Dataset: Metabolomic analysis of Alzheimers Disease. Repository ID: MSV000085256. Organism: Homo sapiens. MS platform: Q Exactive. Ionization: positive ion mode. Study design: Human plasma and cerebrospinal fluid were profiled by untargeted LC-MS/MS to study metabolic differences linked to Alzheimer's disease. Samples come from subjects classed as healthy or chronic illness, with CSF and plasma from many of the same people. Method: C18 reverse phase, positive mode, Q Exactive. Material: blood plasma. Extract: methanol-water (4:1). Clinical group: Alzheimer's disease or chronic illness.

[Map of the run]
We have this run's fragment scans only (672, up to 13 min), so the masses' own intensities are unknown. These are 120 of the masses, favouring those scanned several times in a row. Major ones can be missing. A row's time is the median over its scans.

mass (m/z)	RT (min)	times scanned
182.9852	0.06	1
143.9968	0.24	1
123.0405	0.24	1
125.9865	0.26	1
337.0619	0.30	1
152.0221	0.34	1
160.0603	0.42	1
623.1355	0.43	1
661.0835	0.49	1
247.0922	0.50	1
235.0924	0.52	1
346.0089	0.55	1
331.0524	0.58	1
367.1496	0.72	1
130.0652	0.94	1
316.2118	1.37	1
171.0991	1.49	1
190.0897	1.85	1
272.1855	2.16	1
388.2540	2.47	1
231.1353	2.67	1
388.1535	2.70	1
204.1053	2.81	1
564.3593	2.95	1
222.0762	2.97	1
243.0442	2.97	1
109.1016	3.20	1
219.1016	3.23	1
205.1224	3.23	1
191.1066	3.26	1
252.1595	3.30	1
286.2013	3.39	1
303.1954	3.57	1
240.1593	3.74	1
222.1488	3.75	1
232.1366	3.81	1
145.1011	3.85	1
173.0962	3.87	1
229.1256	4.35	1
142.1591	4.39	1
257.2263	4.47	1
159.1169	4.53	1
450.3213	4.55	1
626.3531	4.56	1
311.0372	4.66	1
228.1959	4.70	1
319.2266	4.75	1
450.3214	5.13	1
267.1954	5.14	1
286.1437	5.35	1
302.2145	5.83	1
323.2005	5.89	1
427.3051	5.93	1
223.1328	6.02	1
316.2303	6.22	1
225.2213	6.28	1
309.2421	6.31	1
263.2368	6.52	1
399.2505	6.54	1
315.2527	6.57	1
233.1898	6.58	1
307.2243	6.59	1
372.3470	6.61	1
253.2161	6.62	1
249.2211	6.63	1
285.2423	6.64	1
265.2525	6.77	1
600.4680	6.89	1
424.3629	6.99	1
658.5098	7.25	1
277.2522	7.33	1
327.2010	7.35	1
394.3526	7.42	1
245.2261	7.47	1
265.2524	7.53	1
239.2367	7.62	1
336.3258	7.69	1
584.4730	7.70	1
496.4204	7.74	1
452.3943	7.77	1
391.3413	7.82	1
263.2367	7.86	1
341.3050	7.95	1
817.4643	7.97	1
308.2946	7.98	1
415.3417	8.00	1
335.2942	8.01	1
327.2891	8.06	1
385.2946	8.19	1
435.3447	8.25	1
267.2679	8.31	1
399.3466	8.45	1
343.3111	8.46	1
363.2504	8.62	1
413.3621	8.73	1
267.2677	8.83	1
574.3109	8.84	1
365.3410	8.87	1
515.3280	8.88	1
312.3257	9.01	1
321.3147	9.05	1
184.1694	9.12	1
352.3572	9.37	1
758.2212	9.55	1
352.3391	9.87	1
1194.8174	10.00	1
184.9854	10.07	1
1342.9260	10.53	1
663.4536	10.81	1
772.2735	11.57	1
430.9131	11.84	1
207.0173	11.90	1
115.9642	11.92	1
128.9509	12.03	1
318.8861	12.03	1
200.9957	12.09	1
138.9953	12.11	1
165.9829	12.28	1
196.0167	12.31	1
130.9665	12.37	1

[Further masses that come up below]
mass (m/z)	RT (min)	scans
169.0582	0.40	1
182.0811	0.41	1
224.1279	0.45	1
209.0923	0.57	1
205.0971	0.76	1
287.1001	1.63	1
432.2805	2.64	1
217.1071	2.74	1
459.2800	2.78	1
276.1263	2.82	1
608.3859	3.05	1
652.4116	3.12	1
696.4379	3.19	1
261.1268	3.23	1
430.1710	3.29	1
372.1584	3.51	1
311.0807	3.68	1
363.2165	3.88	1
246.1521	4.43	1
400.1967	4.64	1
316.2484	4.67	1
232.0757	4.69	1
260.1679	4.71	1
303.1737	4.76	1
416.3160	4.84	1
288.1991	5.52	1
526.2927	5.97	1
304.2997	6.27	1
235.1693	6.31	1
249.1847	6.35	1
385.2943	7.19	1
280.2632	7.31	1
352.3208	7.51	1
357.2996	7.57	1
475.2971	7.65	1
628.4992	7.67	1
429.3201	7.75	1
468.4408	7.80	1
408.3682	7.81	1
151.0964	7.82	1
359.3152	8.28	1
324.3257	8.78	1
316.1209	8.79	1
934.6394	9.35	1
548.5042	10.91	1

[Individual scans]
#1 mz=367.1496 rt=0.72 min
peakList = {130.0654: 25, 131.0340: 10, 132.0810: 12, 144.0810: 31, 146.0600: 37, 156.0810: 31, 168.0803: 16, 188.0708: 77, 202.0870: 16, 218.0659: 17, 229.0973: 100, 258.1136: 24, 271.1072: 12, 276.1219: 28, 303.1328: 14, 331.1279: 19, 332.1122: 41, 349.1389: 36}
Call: Likely 1-beta-D-Glucopyranosyl-L-tryptophan, NC(Cc1cn(C2OC(CO)C(O)C(O)C2O)c2ccccc12)C(=O)O or a close isomer (C17H22N2O7, [M+H]+). Confidence 0.86.
Fragment ions:
  303.1328 C13H21NO7+•
  258.1136 C15H16NO3+
  229.0973 C13H13N2O2+
  218.0659 C8H12NO6+
  202.0870 C12H12NO2+
  188.0708 C11H10NO2+
  168.0803 C12H10N+
  156.0810 C11H10N+
  146.0600 C9H8NO+
  144.0810 C10H10N+
  132.0810 C9H10N+
  131.0340 C5H7O4+
  130.0654 C9H8N+

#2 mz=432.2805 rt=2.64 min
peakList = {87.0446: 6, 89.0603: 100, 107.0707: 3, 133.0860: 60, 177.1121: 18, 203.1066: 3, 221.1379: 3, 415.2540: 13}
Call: [M+NH4]+ of C18H38O10, probably Nonaethylene glycol, OCCOCCOCCOCCOCCOCCOCCOCCOCCO. Confidence 0.88.
Fragment ions:
  415.2540 C18H39O10+ (loss of NH3)
  177.1121 C8H17O4+
  133.0860 C6H13O3+
  89.0603 C4H9O2+
  87.0446 C4H7O2+
Candidates for C18H38O10 [M+NH4]+, with the chance of each:
  Nonaethylene glycol, OCCOCCOCCOCCOCCOCCOCCOCCOCCO, p=0.88
  other, p=0.12

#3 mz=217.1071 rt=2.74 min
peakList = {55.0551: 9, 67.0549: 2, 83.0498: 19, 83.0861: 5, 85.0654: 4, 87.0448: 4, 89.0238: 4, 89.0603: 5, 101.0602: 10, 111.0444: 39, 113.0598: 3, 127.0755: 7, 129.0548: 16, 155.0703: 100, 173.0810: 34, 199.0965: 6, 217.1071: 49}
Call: [M+H]+ of C10H16O5; best candidate, uncertain: Lactone G (AA-DEG), O=C1CCCCC(=O)OCCOCCO1. Confidence 0.62.
Fragment ions:
  217.1071 C10H17O5+ precursor
  199.0965 C10H15O4+ (loss of H2O)
  173.0810 C8H13O4+ (loss of C2H4O)
  155.0703 C8H11O3+ (loss of C2H6O2)
  129.0548 C6H9O3+ (loss of C4H8O2)
  127.0755 C7H11O2+ (loss of C3H6O3)
  111.0444 C6H7O2+
  101.0602 C5H9O2+
  89.0603 C4H9O2+
  89.0238 C3H5O3+
  87.0448 C4H7O2+
  85.0654 C5H9O+
  83.0861 C6H11+
  83.0498 C5H7O+
  55.0551 C4H7+
Candidates for C10H16O5 [M+H]+, with the chance of each:
  Lactone G (AA-DEG), O=C1CCCCC(=O)OCCOCCO1, p=0.62
  other, p=0.38

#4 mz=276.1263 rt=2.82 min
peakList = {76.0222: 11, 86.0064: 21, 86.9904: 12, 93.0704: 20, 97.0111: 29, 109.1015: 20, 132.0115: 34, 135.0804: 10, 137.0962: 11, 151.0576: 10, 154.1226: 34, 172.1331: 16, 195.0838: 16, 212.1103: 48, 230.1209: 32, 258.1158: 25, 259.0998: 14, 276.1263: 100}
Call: [M+H]+ of C12H21NO4S; best candidate, uncertain: 2-(7-carboxyheptyl)-1,3-thiazolidine-4-carboxylic acid, O=C(O)CCCCCCCC1NC(C(=O)O)CS1. Confidence 0.68.
Fragment ions:
  276.1263 C12H22NO4S+ precursor
  259.0998 C12H19O4S+ (loss of NH3)
  258.1158 C12H20NO3S+ (loss of H2O)
  230.1209 C11H20NO2S+ (loss of CH2O2)
  212.1103 C11H18NOS+ (loss of CH2O2 + H2O)
  195.0838 C11H15OS+
  172.1331 C9H18NO2+
  154.1226 C9H16NO+
  151.0576 C9H11S+
  137.0962 C9H13O+
  135.0804 C9H11O+
  132.0115 C4H6NO2S+
  109.1015 C8H13+
  97.0111 C5H5S+
  93.0704 C7H9+
  86.9904 C3H3OS+
  86.0064 C3H4NS+
  76.0222 C2H6NS+
Candidates for C12H21NO4S [M+H]+, with the chance of each:
  2-(7-carboxyheptyl)-1,3-thiazolidine-4-carboxylic acid, O=C(O)CCCCCCCC1NC(C(=O)O)CS1, p=0.68
  other, p=0.32

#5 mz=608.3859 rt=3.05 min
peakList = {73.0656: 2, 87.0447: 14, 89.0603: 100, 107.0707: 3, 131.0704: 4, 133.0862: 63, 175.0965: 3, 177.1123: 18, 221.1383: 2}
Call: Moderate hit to HO-PEG13-OH, OCCOCCOCCOCCOCCOCCOCCOCCOCCOCCOCCOCCOCCO; C26H54O14 as [M+NH4]+. The formula is firmer than the structure.
Fragment ions:
  221.1383 C10H21O5+
  177.1123 C8H17O4+
  133.0862 C6H13O3+
  89.0603 C4H9O2+
  87.0447 C4H7O2+
  73.0656 C4H9O+

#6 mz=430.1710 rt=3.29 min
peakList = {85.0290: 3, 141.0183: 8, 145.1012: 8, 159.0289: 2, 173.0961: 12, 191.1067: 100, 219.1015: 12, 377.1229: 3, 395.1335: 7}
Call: Tentatively CC(Cc1ccc(C(C)C(=O)OC2OC(C(=O)O)C(O)C(O)C2O)cc1)C(=O)O or a related isomer (C19H24O10, [M+NH4]+). Confidence 0.50.
Fragment ions:
  395.1335 C19H23O9+ (loss of H2O + NH3)
  219.1015 C13H15O3+
  191.1067 C12H15O2+
  173.0961 C12H13O+
  145.1012 C11H13+
  141.0183 C6H5O4+
Candidates for C19H24O10 [M+NH4]+, with the chance of each:
  CC(Cc1ccc(C(C)C(=O)OC2OC(C(=O)O)C(O)C(O)C2O)cc1)C(=O)O, p=0.17
  other, p=0.83

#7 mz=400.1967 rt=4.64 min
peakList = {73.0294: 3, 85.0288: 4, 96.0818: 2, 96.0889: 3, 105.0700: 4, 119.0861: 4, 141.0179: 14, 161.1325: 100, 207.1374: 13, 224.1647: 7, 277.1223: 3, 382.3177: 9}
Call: Tentatively CC(C)Cc1ccc(C(C)C(=O)OC2OC(C(=O)O)C(O)C(O)C2O)cc1 or a related isomer (C19H26O8, [M+NH4]+). Confidence 0.69.
Fragment ions:
  224.1647 C13H22NO2+
  161.1325 C12H17+
  141.0179 C6H5O4+
  105.0700 C8H9+

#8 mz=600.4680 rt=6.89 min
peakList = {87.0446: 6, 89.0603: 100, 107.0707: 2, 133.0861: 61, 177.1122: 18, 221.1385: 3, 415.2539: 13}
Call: Likely Polidocanol, CCCCCCCCCCCCOCCOCCOCCOCCOCCOCCOCCOCCOCCO or a close isomer (C30H62O10, [M+NH4]+). Confidence 0.86.
Fragment ions:
  415.2539 C18H39O10+
  177.1122 C8H17O4+
  133.0861 C6H13O3+
  89.0603 C4H9O2+
  87.0446 C4H7O2+

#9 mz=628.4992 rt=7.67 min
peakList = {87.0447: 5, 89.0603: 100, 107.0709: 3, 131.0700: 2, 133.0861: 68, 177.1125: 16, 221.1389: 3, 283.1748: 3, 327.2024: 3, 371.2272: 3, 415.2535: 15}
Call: Tentatively CCCCCCCCCCCCCCOCCOCCOCCOCCOCCOCCOCCOCCOCCO or a related isomer (C32H66O10, [M+NH4]+). Confidence 0.66.
Fragment ions:
  177.1125 C8H17O4+
  133.0861 C6H13O3+
  89.0603 C4H9O2+
  87.0447 C4H7O2+

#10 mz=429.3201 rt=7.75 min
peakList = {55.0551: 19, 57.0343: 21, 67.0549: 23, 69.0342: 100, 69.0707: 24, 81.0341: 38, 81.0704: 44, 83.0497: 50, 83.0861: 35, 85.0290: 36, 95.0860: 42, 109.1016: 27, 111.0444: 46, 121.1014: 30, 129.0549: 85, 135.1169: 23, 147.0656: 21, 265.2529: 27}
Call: Tentatively Sorbitan monooleate, CCCCCCCCC=CCCCCCCCC(=O)OCC(O)C1OCC(O)C1O or a related isomer (C24H44O6, [M+H]+). Confidence 0.53.
Fragment ions:
  265.2529 C18H33O+
  147.0656 C6H11O4+
  135.1169 C10H15+
  129.0549 C6H9O3+
  121.1014 C9H13+
  111.0444 C6H7O2+
  109.1016 C8H13+
  95.0860 C7H11+
  85.0290 C4H5O2+
  83.0861 C6H11+
  83.0497 C5H7O+
  81.0704 C6H9+
  81.0341 C5H5O+
  69.0707 C5H9+
  69.0342 C4H5O+
  67.0549 C5H7+
  57.0343 C3H5O+
  55.0551 C4H7+

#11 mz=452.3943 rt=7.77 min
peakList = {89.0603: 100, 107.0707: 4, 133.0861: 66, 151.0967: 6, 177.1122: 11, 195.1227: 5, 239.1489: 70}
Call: Likely CCCCCCCCCCCCCCOCCOCCOCCOCCOCCO or a close isomer (C24H50O6, [M+NH4]+). Confidence 0.75.
Fragment ions:
  239.1489 C10H23O6+
  195.1227 C8H19O5+
  151.0967 C6H15O4+

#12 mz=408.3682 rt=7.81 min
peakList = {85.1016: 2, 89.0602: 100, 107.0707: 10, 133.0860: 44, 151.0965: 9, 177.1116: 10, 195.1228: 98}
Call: Tentatively 2-[2-[2-(2-tetradecoxyethoxy)ethoxy]ethoxy]ethanol, CCCCCCCCCCCCCCOCCOCCOCCOCCO or a related isomer (C22H46O5, [M+NH4]+). Confidence 0.65.
Fragment ions:
  195.1228 C8H19O5+
  151.0965 C6H15O4+
  107.0707 C4H11O3+

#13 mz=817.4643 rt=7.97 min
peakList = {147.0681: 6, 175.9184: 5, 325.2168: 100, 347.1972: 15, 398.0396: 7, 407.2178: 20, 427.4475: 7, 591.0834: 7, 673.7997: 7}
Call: [M+Na]+ of C50H66O8; best candidate, uncertain: CC(C)(C)c1cc(C(C)(CC(=O)OCCOC(=O)CC(C)(c2ccc(O)c(C(C)(C)C)c2)c2ccc(O)c(C(C)(C)C)c2)c2ccc(O)c(C(C)(C)C)c2)ccc1O. This ion alone may not settle the call. Confidence 0.66.
Fragment ions:
  325.2168 C22H29O2+

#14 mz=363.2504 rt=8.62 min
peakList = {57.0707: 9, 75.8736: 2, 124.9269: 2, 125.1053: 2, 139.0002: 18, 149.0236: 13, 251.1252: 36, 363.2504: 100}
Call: [M+Na]+ of C20H36O4; best candidate, uncertain: Bis(2-ethylhexyl), CCCCC(CC)COC(=O)C=CC(=O)OCC(CC)CCCC. Confidence 0.68.
Fragment ions:
  363.2504 C20H36NaO4+ precursor
  251.1252 C12H20NaO4+
  139.0002 C4H4NaO4+
  57.0707 C4H9+
Candidates for C20H36O4 [M+Na]+, with the chance of each:
  Bis(2-ethylhexyl), CCCCC(CC)COC(=O)C=CC(=O)OCC(CC)CCCC, p=0.68
  2-Butenedioic acid (2Z)-, dioctyl ester, CCCCCCCCOC(=O)C=CC(=O)OCCCCCCCC, p=0.11
  bis(6-methylheptyl) (Z)-but-2-enedioate, CC(C)CCCCCOC(=O)C=CC(=O)OCCCCCC(C)C, p=0.08
  other, p=0.13

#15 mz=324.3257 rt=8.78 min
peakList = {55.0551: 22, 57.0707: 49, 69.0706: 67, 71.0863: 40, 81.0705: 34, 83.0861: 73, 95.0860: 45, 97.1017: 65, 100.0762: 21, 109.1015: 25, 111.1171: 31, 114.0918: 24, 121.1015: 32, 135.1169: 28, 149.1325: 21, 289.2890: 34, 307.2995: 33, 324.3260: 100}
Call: Probably FA 21:1 amide, C21H41NO, as [M+H]+. Confidence 0.75.
Fragment ions:
  324.3260 C21H42NO+ precursor
  307.2995 C21H39O+ (loss of NH3)
  289.2890 C21H37+ (loss of H2O + NH3)
  149.1325 C11H17+
  135.1169 C10H15+
  121.1015 C9H13+
  114.0918 C6H12NO+
  111.1171 C8H15+
  109.1015 C8H13+
  100.0762 C5H10NO+
  97.1017 C7H13+
  95.0860 C7H11+
  83.0861 C6H11+
  81.0705 C6H9+
  71.0863 C5H11+
  69.0706 C5H9+
  57.0707 C4H9+
  55.0551 C4H7+

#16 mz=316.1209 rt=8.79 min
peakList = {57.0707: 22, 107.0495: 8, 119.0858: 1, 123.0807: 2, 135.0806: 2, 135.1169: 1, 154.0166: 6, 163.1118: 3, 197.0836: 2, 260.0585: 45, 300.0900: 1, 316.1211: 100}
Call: Putatively Bumetrizole (C17H18ClN3O, [M+H]+): Cc1cc(-n2nc3ccc(Cl)cc3n2)c(O)c(C(C)(C)C)c1.
Fragment ions:
  316.1211 C17H19ClN3O+ precursor
  260.0585 C13H11ClN3O+ (loss of C4H8)
  163.1118 C11H15O+
  154.0166 C6H5ClN3+
  135.1169 C10H15+
  135.0806 C9H11O+
  123.0807 C8H11O+
  119.0858 C9H11+
  107.0495 C7H7O+
  57.0707 C4H9+

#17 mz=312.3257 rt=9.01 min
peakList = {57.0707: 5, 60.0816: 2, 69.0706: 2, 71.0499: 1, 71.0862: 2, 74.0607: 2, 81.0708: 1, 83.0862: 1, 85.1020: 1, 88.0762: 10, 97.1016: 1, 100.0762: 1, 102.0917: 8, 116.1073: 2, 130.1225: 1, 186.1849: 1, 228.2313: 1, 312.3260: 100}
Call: Tentatively Icosanamide, CCCCCCCCCCCCCCCCCCCC(N)=O or a related isomer (C20H41NO, [M+H]+). Confidence 0.53.
Fragment ions:
  312.3260 C20H42NO+ precursor
  186.1849 C11H24NO+
  130.1225 C7H16NO+
  116.1073 C6H14NO+
  102.0917 C5H12NO+
  100.0762 C5H10NO+
  97.1016 C7H13+
  88.0762 C4H10NO+
  85.1020 C6H13+
  83.0862 C6H11+
  81.0708 C6H9+
  74.0607 C3H8NO+
  71.0862 C5H11+
  71.0499 C4H7O+
  69.0706 C5H9+
  60.0816 C3H10N+
  57.0707 C4H9+
Candidates for C20H41NO [M+H]+, with the chance of each:
  Icosanamide, CCCCCCCCCCCCCCCCCCCC(N)=O, p=0.35
  other, p=0.65

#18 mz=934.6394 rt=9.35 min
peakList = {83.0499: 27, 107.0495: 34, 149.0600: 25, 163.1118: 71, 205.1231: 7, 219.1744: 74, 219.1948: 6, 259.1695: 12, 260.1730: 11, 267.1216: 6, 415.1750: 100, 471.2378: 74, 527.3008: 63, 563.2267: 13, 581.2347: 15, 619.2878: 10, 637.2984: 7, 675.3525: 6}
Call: [M+NH4]+ of C56H84O10; best candidate, uncertain: CC(C)(C)c1cc(CCC(=O)OCC(CO)(COC(=O)CCc2cc(C(C)(C)C)c(O)c(C(C)(C)C)c2)COC(=O)CCc2cc(C(C)(C)C)c(O)c(C(C)(C)C)c2)cc(C(C)(C)C)c1O. Confidence 0.66.
Fragment ions:
  527.3008 C31H43O7+
  471.2378 C27H35O7+
  415.1750 C23H27O7+
  259.1695 C17H23O2+
  219.1744 C15H23O+
  205.1231 C13H17O2+
  163.1118 C11H15O+
  149.0600 C9H9O2+
  107.0495 C7H7O+
  83.0499 C5H7O+
Candidates for C56H84O10 [M+NH4]+, with the chance of each:
  CC(C)(C)c1cc(CCC(=O)OCC(CO)(COC(=O)CCc2cc(C(C)(C)C)c(O)c(C(C)(C)C)c2)COC(=O)CCc2cc(C(C)(C)C)c(O)c(C(C)(C)C)c2)cc(C(C)(C)C)c1O, p=0.66
  other, p=0.34

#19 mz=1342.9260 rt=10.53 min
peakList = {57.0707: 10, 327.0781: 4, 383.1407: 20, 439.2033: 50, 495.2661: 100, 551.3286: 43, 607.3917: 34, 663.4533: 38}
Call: [2M+NH4]+ of C42H63O4P, probably Tris(2,4-di-tert-butylphenyl)phosphate, CC(C)(C)c1ccc(OP(=O)(Oc2ccc(C(C)(C)C)cc2C(C)(C)C)Oc2ccc(C(C)(C)C)cc2C(C)(C)C)c(C(C)(C)C)c1. This ion alone may not settle the call. Confidence 0.80.
Fragment ions:
  57.0707 C4H9+

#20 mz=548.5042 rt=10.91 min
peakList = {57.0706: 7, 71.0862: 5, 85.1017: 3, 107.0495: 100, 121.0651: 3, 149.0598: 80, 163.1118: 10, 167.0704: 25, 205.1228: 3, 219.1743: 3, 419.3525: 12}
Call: Likely Irganox 1076, CCCCCCCCCCCCCCCCCCOC(=O)CCc1cc(C(C)(C)C)c(O)c(C(C)(C)C)c1 or a close isomer (C35H62O3, [M+NH4]+). Confidence 0.83.
Fragment ions:
  419.3525 C27H47O3+
  167.0704 C9H11O3+
  163.1118 C11H15O+
  149.0598 C9H9O2+
  107.0495 C7H7O+
  71.0862 C5H11+
  57.0706 C4H9+

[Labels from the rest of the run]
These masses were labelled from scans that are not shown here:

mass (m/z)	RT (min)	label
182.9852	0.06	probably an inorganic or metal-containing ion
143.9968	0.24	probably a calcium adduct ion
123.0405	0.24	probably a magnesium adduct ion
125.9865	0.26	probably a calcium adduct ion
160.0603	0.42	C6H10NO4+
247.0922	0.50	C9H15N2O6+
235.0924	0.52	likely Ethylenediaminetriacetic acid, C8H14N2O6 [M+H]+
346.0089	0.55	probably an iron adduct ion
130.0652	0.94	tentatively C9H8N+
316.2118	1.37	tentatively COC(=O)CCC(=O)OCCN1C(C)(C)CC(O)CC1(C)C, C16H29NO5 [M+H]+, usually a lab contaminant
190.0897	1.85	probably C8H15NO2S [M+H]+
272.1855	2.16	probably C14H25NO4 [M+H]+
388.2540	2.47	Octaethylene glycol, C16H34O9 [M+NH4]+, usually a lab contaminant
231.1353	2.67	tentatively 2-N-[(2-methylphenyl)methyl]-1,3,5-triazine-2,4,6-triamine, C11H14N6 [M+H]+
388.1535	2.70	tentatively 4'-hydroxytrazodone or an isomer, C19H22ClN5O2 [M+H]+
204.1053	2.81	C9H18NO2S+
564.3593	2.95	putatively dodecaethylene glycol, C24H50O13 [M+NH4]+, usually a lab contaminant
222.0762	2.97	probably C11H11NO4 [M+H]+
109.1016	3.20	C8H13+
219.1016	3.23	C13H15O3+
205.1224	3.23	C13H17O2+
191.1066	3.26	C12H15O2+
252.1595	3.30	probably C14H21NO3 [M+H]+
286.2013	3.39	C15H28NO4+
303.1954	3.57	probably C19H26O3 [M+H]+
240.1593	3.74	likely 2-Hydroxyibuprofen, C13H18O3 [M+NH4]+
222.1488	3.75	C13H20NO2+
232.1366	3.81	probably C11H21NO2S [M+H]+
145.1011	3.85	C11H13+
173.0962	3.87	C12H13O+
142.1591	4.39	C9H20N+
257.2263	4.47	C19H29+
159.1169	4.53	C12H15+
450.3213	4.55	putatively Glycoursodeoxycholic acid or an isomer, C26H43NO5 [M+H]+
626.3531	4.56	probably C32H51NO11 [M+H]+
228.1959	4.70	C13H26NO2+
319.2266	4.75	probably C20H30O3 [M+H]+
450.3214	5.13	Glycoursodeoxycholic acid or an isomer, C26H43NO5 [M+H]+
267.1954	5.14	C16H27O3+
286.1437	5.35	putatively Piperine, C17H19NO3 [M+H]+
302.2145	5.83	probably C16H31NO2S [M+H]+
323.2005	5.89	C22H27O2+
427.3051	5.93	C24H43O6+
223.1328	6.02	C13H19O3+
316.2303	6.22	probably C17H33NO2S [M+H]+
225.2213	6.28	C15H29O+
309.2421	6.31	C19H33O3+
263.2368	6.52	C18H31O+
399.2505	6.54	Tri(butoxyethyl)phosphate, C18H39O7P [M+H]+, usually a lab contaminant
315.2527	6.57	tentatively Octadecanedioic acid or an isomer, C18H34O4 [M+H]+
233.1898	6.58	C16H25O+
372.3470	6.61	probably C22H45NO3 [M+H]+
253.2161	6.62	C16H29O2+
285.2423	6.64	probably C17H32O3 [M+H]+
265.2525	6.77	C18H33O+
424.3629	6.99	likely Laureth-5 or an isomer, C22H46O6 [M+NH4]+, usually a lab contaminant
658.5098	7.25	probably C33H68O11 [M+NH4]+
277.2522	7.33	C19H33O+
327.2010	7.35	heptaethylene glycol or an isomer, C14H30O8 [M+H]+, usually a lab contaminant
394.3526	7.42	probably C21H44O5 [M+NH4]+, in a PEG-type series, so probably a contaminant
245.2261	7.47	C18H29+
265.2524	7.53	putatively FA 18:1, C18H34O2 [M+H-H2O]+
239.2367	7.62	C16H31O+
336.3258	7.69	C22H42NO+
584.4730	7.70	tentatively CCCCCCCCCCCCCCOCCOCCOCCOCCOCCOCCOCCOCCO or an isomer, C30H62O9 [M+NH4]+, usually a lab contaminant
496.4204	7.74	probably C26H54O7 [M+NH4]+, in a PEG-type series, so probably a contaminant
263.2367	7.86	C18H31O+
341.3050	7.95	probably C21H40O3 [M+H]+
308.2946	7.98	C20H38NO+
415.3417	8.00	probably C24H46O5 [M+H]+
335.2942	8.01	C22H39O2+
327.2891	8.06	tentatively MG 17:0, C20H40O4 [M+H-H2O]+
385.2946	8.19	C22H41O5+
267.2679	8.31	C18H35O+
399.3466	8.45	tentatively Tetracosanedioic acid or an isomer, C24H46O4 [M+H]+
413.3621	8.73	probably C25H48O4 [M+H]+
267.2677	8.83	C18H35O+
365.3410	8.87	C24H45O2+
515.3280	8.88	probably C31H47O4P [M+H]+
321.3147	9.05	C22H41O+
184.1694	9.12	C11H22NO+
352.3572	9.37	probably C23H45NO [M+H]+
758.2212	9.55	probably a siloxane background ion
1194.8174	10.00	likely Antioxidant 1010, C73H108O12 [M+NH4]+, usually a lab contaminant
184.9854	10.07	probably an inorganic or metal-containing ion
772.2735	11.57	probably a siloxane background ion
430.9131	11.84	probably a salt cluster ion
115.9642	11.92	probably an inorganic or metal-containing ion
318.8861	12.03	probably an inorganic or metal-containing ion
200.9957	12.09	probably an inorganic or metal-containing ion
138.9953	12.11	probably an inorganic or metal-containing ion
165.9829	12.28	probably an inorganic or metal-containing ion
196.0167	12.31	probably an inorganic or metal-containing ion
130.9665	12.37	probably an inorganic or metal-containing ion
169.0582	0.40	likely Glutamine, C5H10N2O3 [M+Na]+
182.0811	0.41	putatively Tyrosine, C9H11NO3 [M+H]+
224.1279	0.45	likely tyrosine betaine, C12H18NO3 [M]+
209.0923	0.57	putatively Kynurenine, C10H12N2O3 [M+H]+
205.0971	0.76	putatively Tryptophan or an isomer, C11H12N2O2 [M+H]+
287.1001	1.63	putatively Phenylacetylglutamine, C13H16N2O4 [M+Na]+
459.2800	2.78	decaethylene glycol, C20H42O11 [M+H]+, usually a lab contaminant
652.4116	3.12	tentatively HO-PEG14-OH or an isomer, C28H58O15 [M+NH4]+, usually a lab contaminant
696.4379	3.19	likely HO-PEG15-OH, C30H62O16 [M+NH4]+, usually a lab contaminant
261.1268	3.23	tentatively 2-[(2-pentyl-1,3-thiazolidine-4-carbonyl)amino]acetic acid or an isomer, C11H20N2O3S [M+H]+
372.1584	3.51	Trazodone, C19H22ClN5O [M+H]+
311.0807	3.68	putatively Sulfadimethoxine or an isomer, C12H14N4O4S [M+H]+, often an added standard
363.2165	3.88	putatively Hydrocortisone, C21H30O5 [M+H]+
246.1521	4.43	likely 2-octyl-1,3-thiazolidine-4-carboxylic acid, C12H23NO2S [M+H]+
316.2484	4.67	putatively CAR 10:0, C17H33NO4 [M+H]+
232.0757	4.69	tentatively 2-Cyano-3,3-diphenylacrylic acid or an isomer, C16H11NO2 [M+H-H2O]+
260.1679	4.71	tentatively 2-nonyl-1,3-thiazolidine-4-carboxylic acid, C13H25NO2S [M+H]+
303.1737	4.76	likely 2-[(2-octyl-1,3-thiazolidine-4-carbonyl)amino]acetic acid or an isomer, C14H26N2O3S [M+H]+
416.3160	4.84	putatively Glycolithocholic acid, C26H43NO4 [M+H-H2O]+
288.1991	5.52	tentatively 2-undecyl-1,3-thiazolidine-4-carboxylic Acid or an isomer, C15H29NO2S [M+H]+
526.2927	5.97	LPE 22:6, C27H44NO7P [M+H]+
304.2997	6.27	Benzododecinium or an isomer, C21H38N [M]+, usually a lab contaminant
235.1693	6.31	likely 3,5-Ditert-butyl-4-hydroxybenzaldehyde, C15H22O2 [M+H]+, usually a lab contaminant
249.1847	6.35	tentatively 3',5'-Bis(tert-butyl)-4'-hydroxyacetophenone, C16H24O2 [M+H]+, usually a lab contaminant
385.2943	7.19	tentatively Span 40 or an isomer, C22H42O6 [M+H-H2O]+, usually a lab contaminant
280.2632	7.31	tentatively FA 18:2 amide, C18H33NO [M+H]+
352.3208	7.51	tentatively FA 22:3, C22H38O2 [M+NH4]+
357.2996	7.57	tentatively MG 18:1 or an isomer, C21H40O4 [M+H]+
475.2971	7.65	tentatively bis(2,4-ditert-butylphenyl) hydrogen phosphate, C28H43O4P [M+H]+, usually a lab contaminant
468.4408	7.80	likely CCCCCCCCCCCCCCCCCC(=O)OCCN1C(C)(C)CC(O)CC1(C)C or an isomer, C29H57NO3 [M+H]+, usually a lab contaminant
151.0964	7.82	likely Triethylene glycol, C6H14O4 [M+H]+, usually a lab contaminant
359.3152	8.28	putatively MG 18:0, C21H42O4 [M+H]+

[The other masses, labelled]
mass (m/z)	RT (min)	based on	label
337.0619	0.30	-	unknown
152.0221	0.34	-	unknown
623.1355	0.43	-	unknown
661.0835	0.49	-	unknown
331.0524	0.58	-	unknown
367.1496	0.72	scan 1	likely 1-beta-D-Glucopyranosyl-L-tryptophan or an isomer, C17H22N2O7 [M+H]+
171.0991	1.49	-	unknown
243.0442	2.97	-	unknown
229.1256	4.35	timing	probably [M+H-NH3]+ of the molecule that gives 246.1521 (likely 2-octyl-1,3-thiazolidine-4-carboxylic acid)
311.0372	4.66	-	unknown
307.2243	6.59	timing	probably [M+Na]+ of the molecule that gives 285.2423 (C17H32O3)
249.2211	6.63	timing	probably [M+H-2H2O]+ of the molecule that gives 285.2423 (C17H32O3)
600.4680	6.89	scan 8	likely Polidocanol or an isomer, C30H62O10 [M+NH4]+, usually a lab contaminant
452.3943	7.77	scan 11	likely CCCCCCCCCCCCCCOCCOCCOCCOCCOCCO or an isomer, C24H50O6 [M+NH4]+, usually a lab contaminant
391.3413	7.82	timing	probably [M+H]+ of the molecule that gives 408.3682 (C22H46O5), usually a lab contaminant
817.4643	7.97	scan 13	tentatively CC(C)(C)c1cc(C(C)(CC(=O)OCCOC(=O)CC(C)(c2ccc(O)c(C(C)(C)C)c2)c2ccc(O)c(C(C)(C)C)c2)c2ccc(O)c(C(C)(C)C)c2)ccc1O, C50H66O8 [M+Na]+, usually a lab contaminant
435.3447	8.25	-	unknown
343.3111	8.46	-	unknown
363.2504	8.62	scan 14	tentatively Bis(2-ethylhexyl), C20H36O4 [M+Na]+, usually a lab contaminant
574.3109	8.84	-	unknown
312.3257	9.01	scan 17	tentatively Icosanamide or an isomer, C20H41NO [M+H]+
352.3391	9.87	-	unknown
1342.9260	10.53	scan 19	likely Tris(2,4-di-tert-butylphenyl)phosphate, C42H63O4P [2M+NH4]+, usually a lab contaminant
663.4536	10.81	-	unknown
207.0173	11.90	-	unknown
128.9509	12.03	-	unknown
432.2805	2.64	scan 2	likely Nonaethylene glycol, C18H38O10 [M+NH4]+, usually a lab contaminant
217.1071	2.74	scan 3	tentatively Lactone G (AA-DEG), C10H16O5 [M+H]+, usually a lab contaminant
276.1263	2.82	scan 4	tentatively 2-(7-carboxyheptyl)-1,3-thiazolidine-4-carboxylic acid, C12H21NO4S [M+H]+
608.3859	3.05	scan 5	tentatively HO-PEG13-OH or an isomer, C26H54O14 [M+NH4]+, usually a lab contaminant
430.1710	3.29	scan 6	tentatively CC(Cc1ccc(C(C)C(=O)OC2OC(C(=O)O)C(O)C(O)C2O)cc1)C(=O)O or an isomer, C19H24O10 [M+NH4]+
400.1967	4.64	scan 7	tentatively CC(C)Cc1ccc(C(C)C(=O)OC2OC(C(=O)O)C(O)C(O)C2O)cc1 or an isomer, C19H26O8 [M+NH4]+
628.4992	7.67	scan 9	tentatively CCCCCCCCCCCCCCOCCOCCOCCOCCOCCOCCOCCOCCOCCO or an isomer, C32H66O10 [M+NH4]+, usually a lab contaminant
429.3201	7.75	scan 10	tentatively Sorbitan monooleate or an isomer, C24H44O6 [M+H]+, usually a lab contaminant
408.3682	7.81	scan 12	tentatively 2-[2-[2-(2-tetradecoxyethoxy)ethoxy]ethoxy]ethanol or an isomer, C22H46O5 [M+NH4]+, usually a lab contaminant
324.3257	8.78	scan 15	likely FA 21:1 amide, C21H41NO [M+H]+
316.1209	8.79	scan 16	putatively Bumetrizole, C17H18ClN3O [M+H]+, usually a lab contaminant
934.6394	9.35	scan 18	tentatively CC(C)(C)c1cc(CCC(=O)OCC(CO)(COC(=O)CCc2cc(C(C)(C)C)c(O)c(C(C)(C)C)c2)COC(=O)CCc2cc(C(C)(C)C)c(O)c(C(C)(C)C)c2)cc(C(C)(C)C)c1O, C56H84O10 [M+NH4]+, usually a lab contaminant
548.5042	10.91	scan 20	likely Irganox 1076 or an isomer, C35H62O3 [M+NH4]+, usually a lab contaminant

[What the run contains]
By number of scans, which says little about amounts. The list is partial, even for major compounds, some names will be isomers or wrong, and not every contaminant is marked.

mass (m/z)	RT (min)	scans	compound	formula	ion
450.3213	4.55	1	putatively Glycoursodeoxycholic acid or an isomer	C26H43NO5	[M+H]+
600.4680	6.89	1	likely Polidocanol or an isomer, usually a lab contaminant	C30H62O10	[M+NH4]+
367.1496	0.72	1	likely 1-beta-D-Glucopyranosyl-L-tryptophan or an isomer	C17H22N2O7	[M+H]+
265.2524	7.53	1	putatively FA 18:1	C18H34O2	[M+H-H2O]+
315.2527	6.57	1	tentatively Octadecanedioic acid or an isomer	C18H34O4	[M+H]+
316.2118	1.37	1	tentatively COC(=O)CCC(=O)OCCN1C(C)(C)CC(O)CC1(C)C, usually a lab contaminant	C16H29NO5	[M+H]+
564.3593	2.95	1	putatively dodecaethylene glycol, usually a lab contaminant	C24H50O13	[M+NH4]+
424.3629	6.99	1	likely Laureth-5 or an isomer, usually a lab contaminant	C22H46O6	[M+NH4]+
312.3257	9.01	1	tentatively Icosanamide or an isomer	C20H41NO	[M+H]+
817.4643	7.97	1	tentatively CC(C)(C)c1cc(C(C)(CC(=O)OCCOC(=O)CC(C)(c2ccc(O)c(C(C)(C)C)c2)c2ccc(O)c(C(C)(C)C)c2)c2ccc(O)c(C(C)(C)C)c2)ccc1O, usually a lab contaminant	C50H66O8	[M+Na]+
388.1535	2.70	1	tentatively 4'-hydroxytrazodone or an isomer	C19H22ClN5O2	[M+H]+
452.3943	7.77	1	likely CCCCCCCCCCCCCCOCCOCCOCCOCCOCCO or an isomer, usually a lab contaminant	C24H50O6	[M+NH4]+
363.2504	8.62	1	tentatively Bis(2-ethylhexyl), usually a lab contaminant	C20H36O4	[M+Na]+
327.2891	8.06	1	tentatively MG 17:0	C20H40O4	[M+H-H2O]+
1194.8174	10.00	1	likely Antioxidant 1010, usually a lab contaminant	C73H108O12	[M+NH4]+
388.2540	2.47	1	Octaethylene glycol, usually a lab contaminant	C16H34O9	[M+NH4]+
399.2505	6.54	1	Tri(butoxyethyl)phosphate, usually a lab contaminant	C18H39O7P	[M+H]+
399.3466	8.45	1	tentatively Tetracosanedioic acid or an isomer	C24H46O4	[M+H]+
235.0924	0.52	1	likely Ethylenediaminetriacetic acid	C8H14N2O6	[M+H]+
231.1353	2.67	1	tentatively 2-N-[(2-methylphenyl)methyl]-1,3,5-triazine-2,4,6-triamine	C11H14N6	[M+H]+
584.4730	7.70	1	tentatively CCCCCCCCCCCCCCOCCOCCOCCOCCOCCOCCOCCOCCO or an isomer, usually a lab contaminant	C30H62O9	[M+NH4]+
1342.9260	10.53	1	likely Tris(2,4-di-tert-butylphenyl)phosphate, usually a lab contaminant	C42H63O4P	[2M+NH4]+
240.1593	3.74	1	likely 2-Hydroxyibuprofen	C13H18O3	[M+NH4]+
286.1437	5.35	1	putatively Piperine	C17H19NO3	[M+H]+
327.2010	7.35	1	heptaethylene glycol or an isomer, usually a lab contaminant	C14H30O8	[M+H]+
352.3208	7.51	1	tentatively FA 22:3	C22H38O2	[M+NH4]+
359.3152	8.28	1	putatively MG 18:0	C21H42O4	[M+H]+
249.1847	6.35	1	tentatively 3',5'-Bis(tert-butyl)-4'-hydroxyacetophenone, usually a lab contaminant	C16H24O2	[M+H]+
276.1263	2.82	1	tentatively 2-(7-carboxyheptyl)-1,3-thiazolidine-4-carboxylic acid	C12H21NO4S	[M+H]+
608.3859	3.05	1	tentatively HO-PEG13-OH or an isomer, usually a lab contaminant	C26H54O14	[M+NH4]+
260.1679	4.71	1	tentatively 2-nonyl-1,3-thiazolidine-4-carboxylic acid	C13H25NO2S	[M+H]+
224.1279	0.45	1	likely tyrosine betaine	C12H18NO3	[M]+
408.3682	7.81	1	tentatively 2-[2-[2-(2-tetradecoxyethoxy)ethoxy]ethoxy]ethanol or an isomer, usually a lab contaminant	C22H46O5	[M+NH4]+
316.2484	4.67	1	putatively CAR 10:0	C17H33NO4	[M+H]+
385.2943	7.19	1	tentatively Span 40 or an isomer, usually a lab contaminant	C22H42O6	[M+H-H2O]+
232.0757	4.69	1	tentatively 2-Cyano-3,3-diphenylacrylic acid or an isomer	C16H11NO2	[M+H-H2O]+
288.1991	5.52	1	tentatively 2-undecyl-1,3-thiazolidine-4-carboxylic Acid or an isomer	C15H29NO2S	[M+H]+
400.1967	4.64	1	tentatively CC(C)Cc1ccc(C(C)C(=O)OC2OC(C(=O)O)C(O)C(O)C2O)cc1 or an isomer	C19H26O8	[M+NH4]+
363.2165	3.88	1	putatively Hydrocortisone	C21H30O5	[M+H]+
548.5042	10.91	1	likely Irganox 1076 or an isomer, usually a lab contaminant	C35H62O3	[M+NH4]+
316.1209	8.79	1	putatively Bumetrizole, usually a lab contaminant	C17H18ClN3O	[M+H]+
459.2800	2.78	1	decaethylene glycol, usually a lab contaminant	C20H42O11	[M+H]+
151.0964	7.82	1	likely Triethylene glycol, usually a lab contaminant	C6H14O4	[M+H]+
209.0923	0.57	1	putatively Kynurenine	C10H12N2O3	[M+H]+
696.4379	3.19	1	likely HO-PEG15-OH, usually a lab contaminant	C30H62O16	[M+NH4]+
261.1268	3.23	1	tentatively 2-[(2-pentyl-1,3-thiazolidine-4-carbonyl)amino]acetic acid or an isomer	C11H20N2O3S	[M+H]+
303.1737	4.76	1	likely 2-[(2-octyl-1,3-thiazolidine-4-carbonyl)amino]acetic acid or an isomer	C14H26N2O3S	[M+H]+
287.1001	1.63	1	putatively Phenylacetylglutamine	C13H16N2O4	[M+Na]+
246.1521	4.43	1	likely 2-octyl-1,3-thiazolidine-4-carboxylic acid	C12H23NO2S	[M+H]+
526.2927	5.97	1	LPE 22:6	C27H44NO7P	[M+H]+
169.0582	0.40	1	likely Glutamine	C5H10N2O3	[M+Na]+
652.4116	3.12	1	tentatively HO-PEG14-OH or an isomer, usually a lab contaminant	C28H58O15	[M+NH4]+
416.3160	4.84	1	putatively Glycolithocholic acid	C26H43NO4	[M+H-H2O]+
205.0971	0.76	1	putatively Tryptophan or an isomer	C11H12N2O2	[M+H]+
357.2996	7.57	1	tentatively MG 18:1 or an isomer	C21H40O4	[M+H]+
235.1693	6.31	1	likely 3,5-Ditert-butyl-4-hydroxybenzaldehyde, usually a lab contaminant	C15H22O2	[M+H]+
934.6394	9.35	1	tentatively CC(C)(C)c1cc(CCC(=O)OCC(CO)(COC(=O)CCc2cc(C(C)(C)C)c(O)c(C(C)(C)C)c2)COC(=O)CCc2cc(C(C)(C)C)c(O)c(C(C)(C)C)c2)cc(C(C)(C)C)c1O, usually a lab contaminant	C56H84O10	[M+NH4]+
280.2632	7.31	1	tentatively FA 18:2 amide	C18H33NO	[M+H]+
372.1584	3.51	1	Trazodone	C19H22ClN5O	[M+H]+
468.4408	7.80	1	likely CCCCCCCCCCCCCCCCCC(=O)OCCN1C(C)(C)CC(O)CC1(C)C or an isomer, usually a lab contaminant	C29H57NO3	[M+H]+
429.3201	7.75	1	tentatively Sorbitan monooleate or an isomer, usually a lab contaminant	C24H44O6	[M+H]+
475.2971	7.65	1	tentatively bis(2,4-ditert-butylphenyl) hydrogen phosphate, usually a lab contaminant	C28H43O4P	[M+H]+
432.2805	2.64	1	likely Nonaethylene glycol, usually a lab contaminant	C18H38O10	[M+NH4]+
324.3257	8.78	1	likely FA 21:1 amide	C21H41NO	[M+H]+
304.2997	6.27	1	Benzododecinium or an isomer, usually a lab contaminant	C21H38N	[M]+
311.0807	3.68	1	putatively Sulfadimethoxine or an isomer, often an added standard	C12H14N4O4S	[M+H]+
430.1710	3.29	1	tentatively CC(Cc1ccc(C(C)C(=O)OC2OC(C(=O)O)C(O)C(O)C2O)cc1)C(=O)O or an isomer	C19H24O10	[M+NH4]+
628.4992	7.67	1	tentatively CCCCCCCCCCCCCCOCCOCCOCCOCCOCCOCCOCCOCCOCCO or an isomer, usually a lab contaminant	C32H66O10	[M+NH4]+
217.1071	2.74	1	tentatively Lactone G (AA-DEG), usually a lab contaminant	C10H16O5	[M+H]+
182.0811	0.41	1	putatively Tyrosine	C9H11NO3	[M+H]+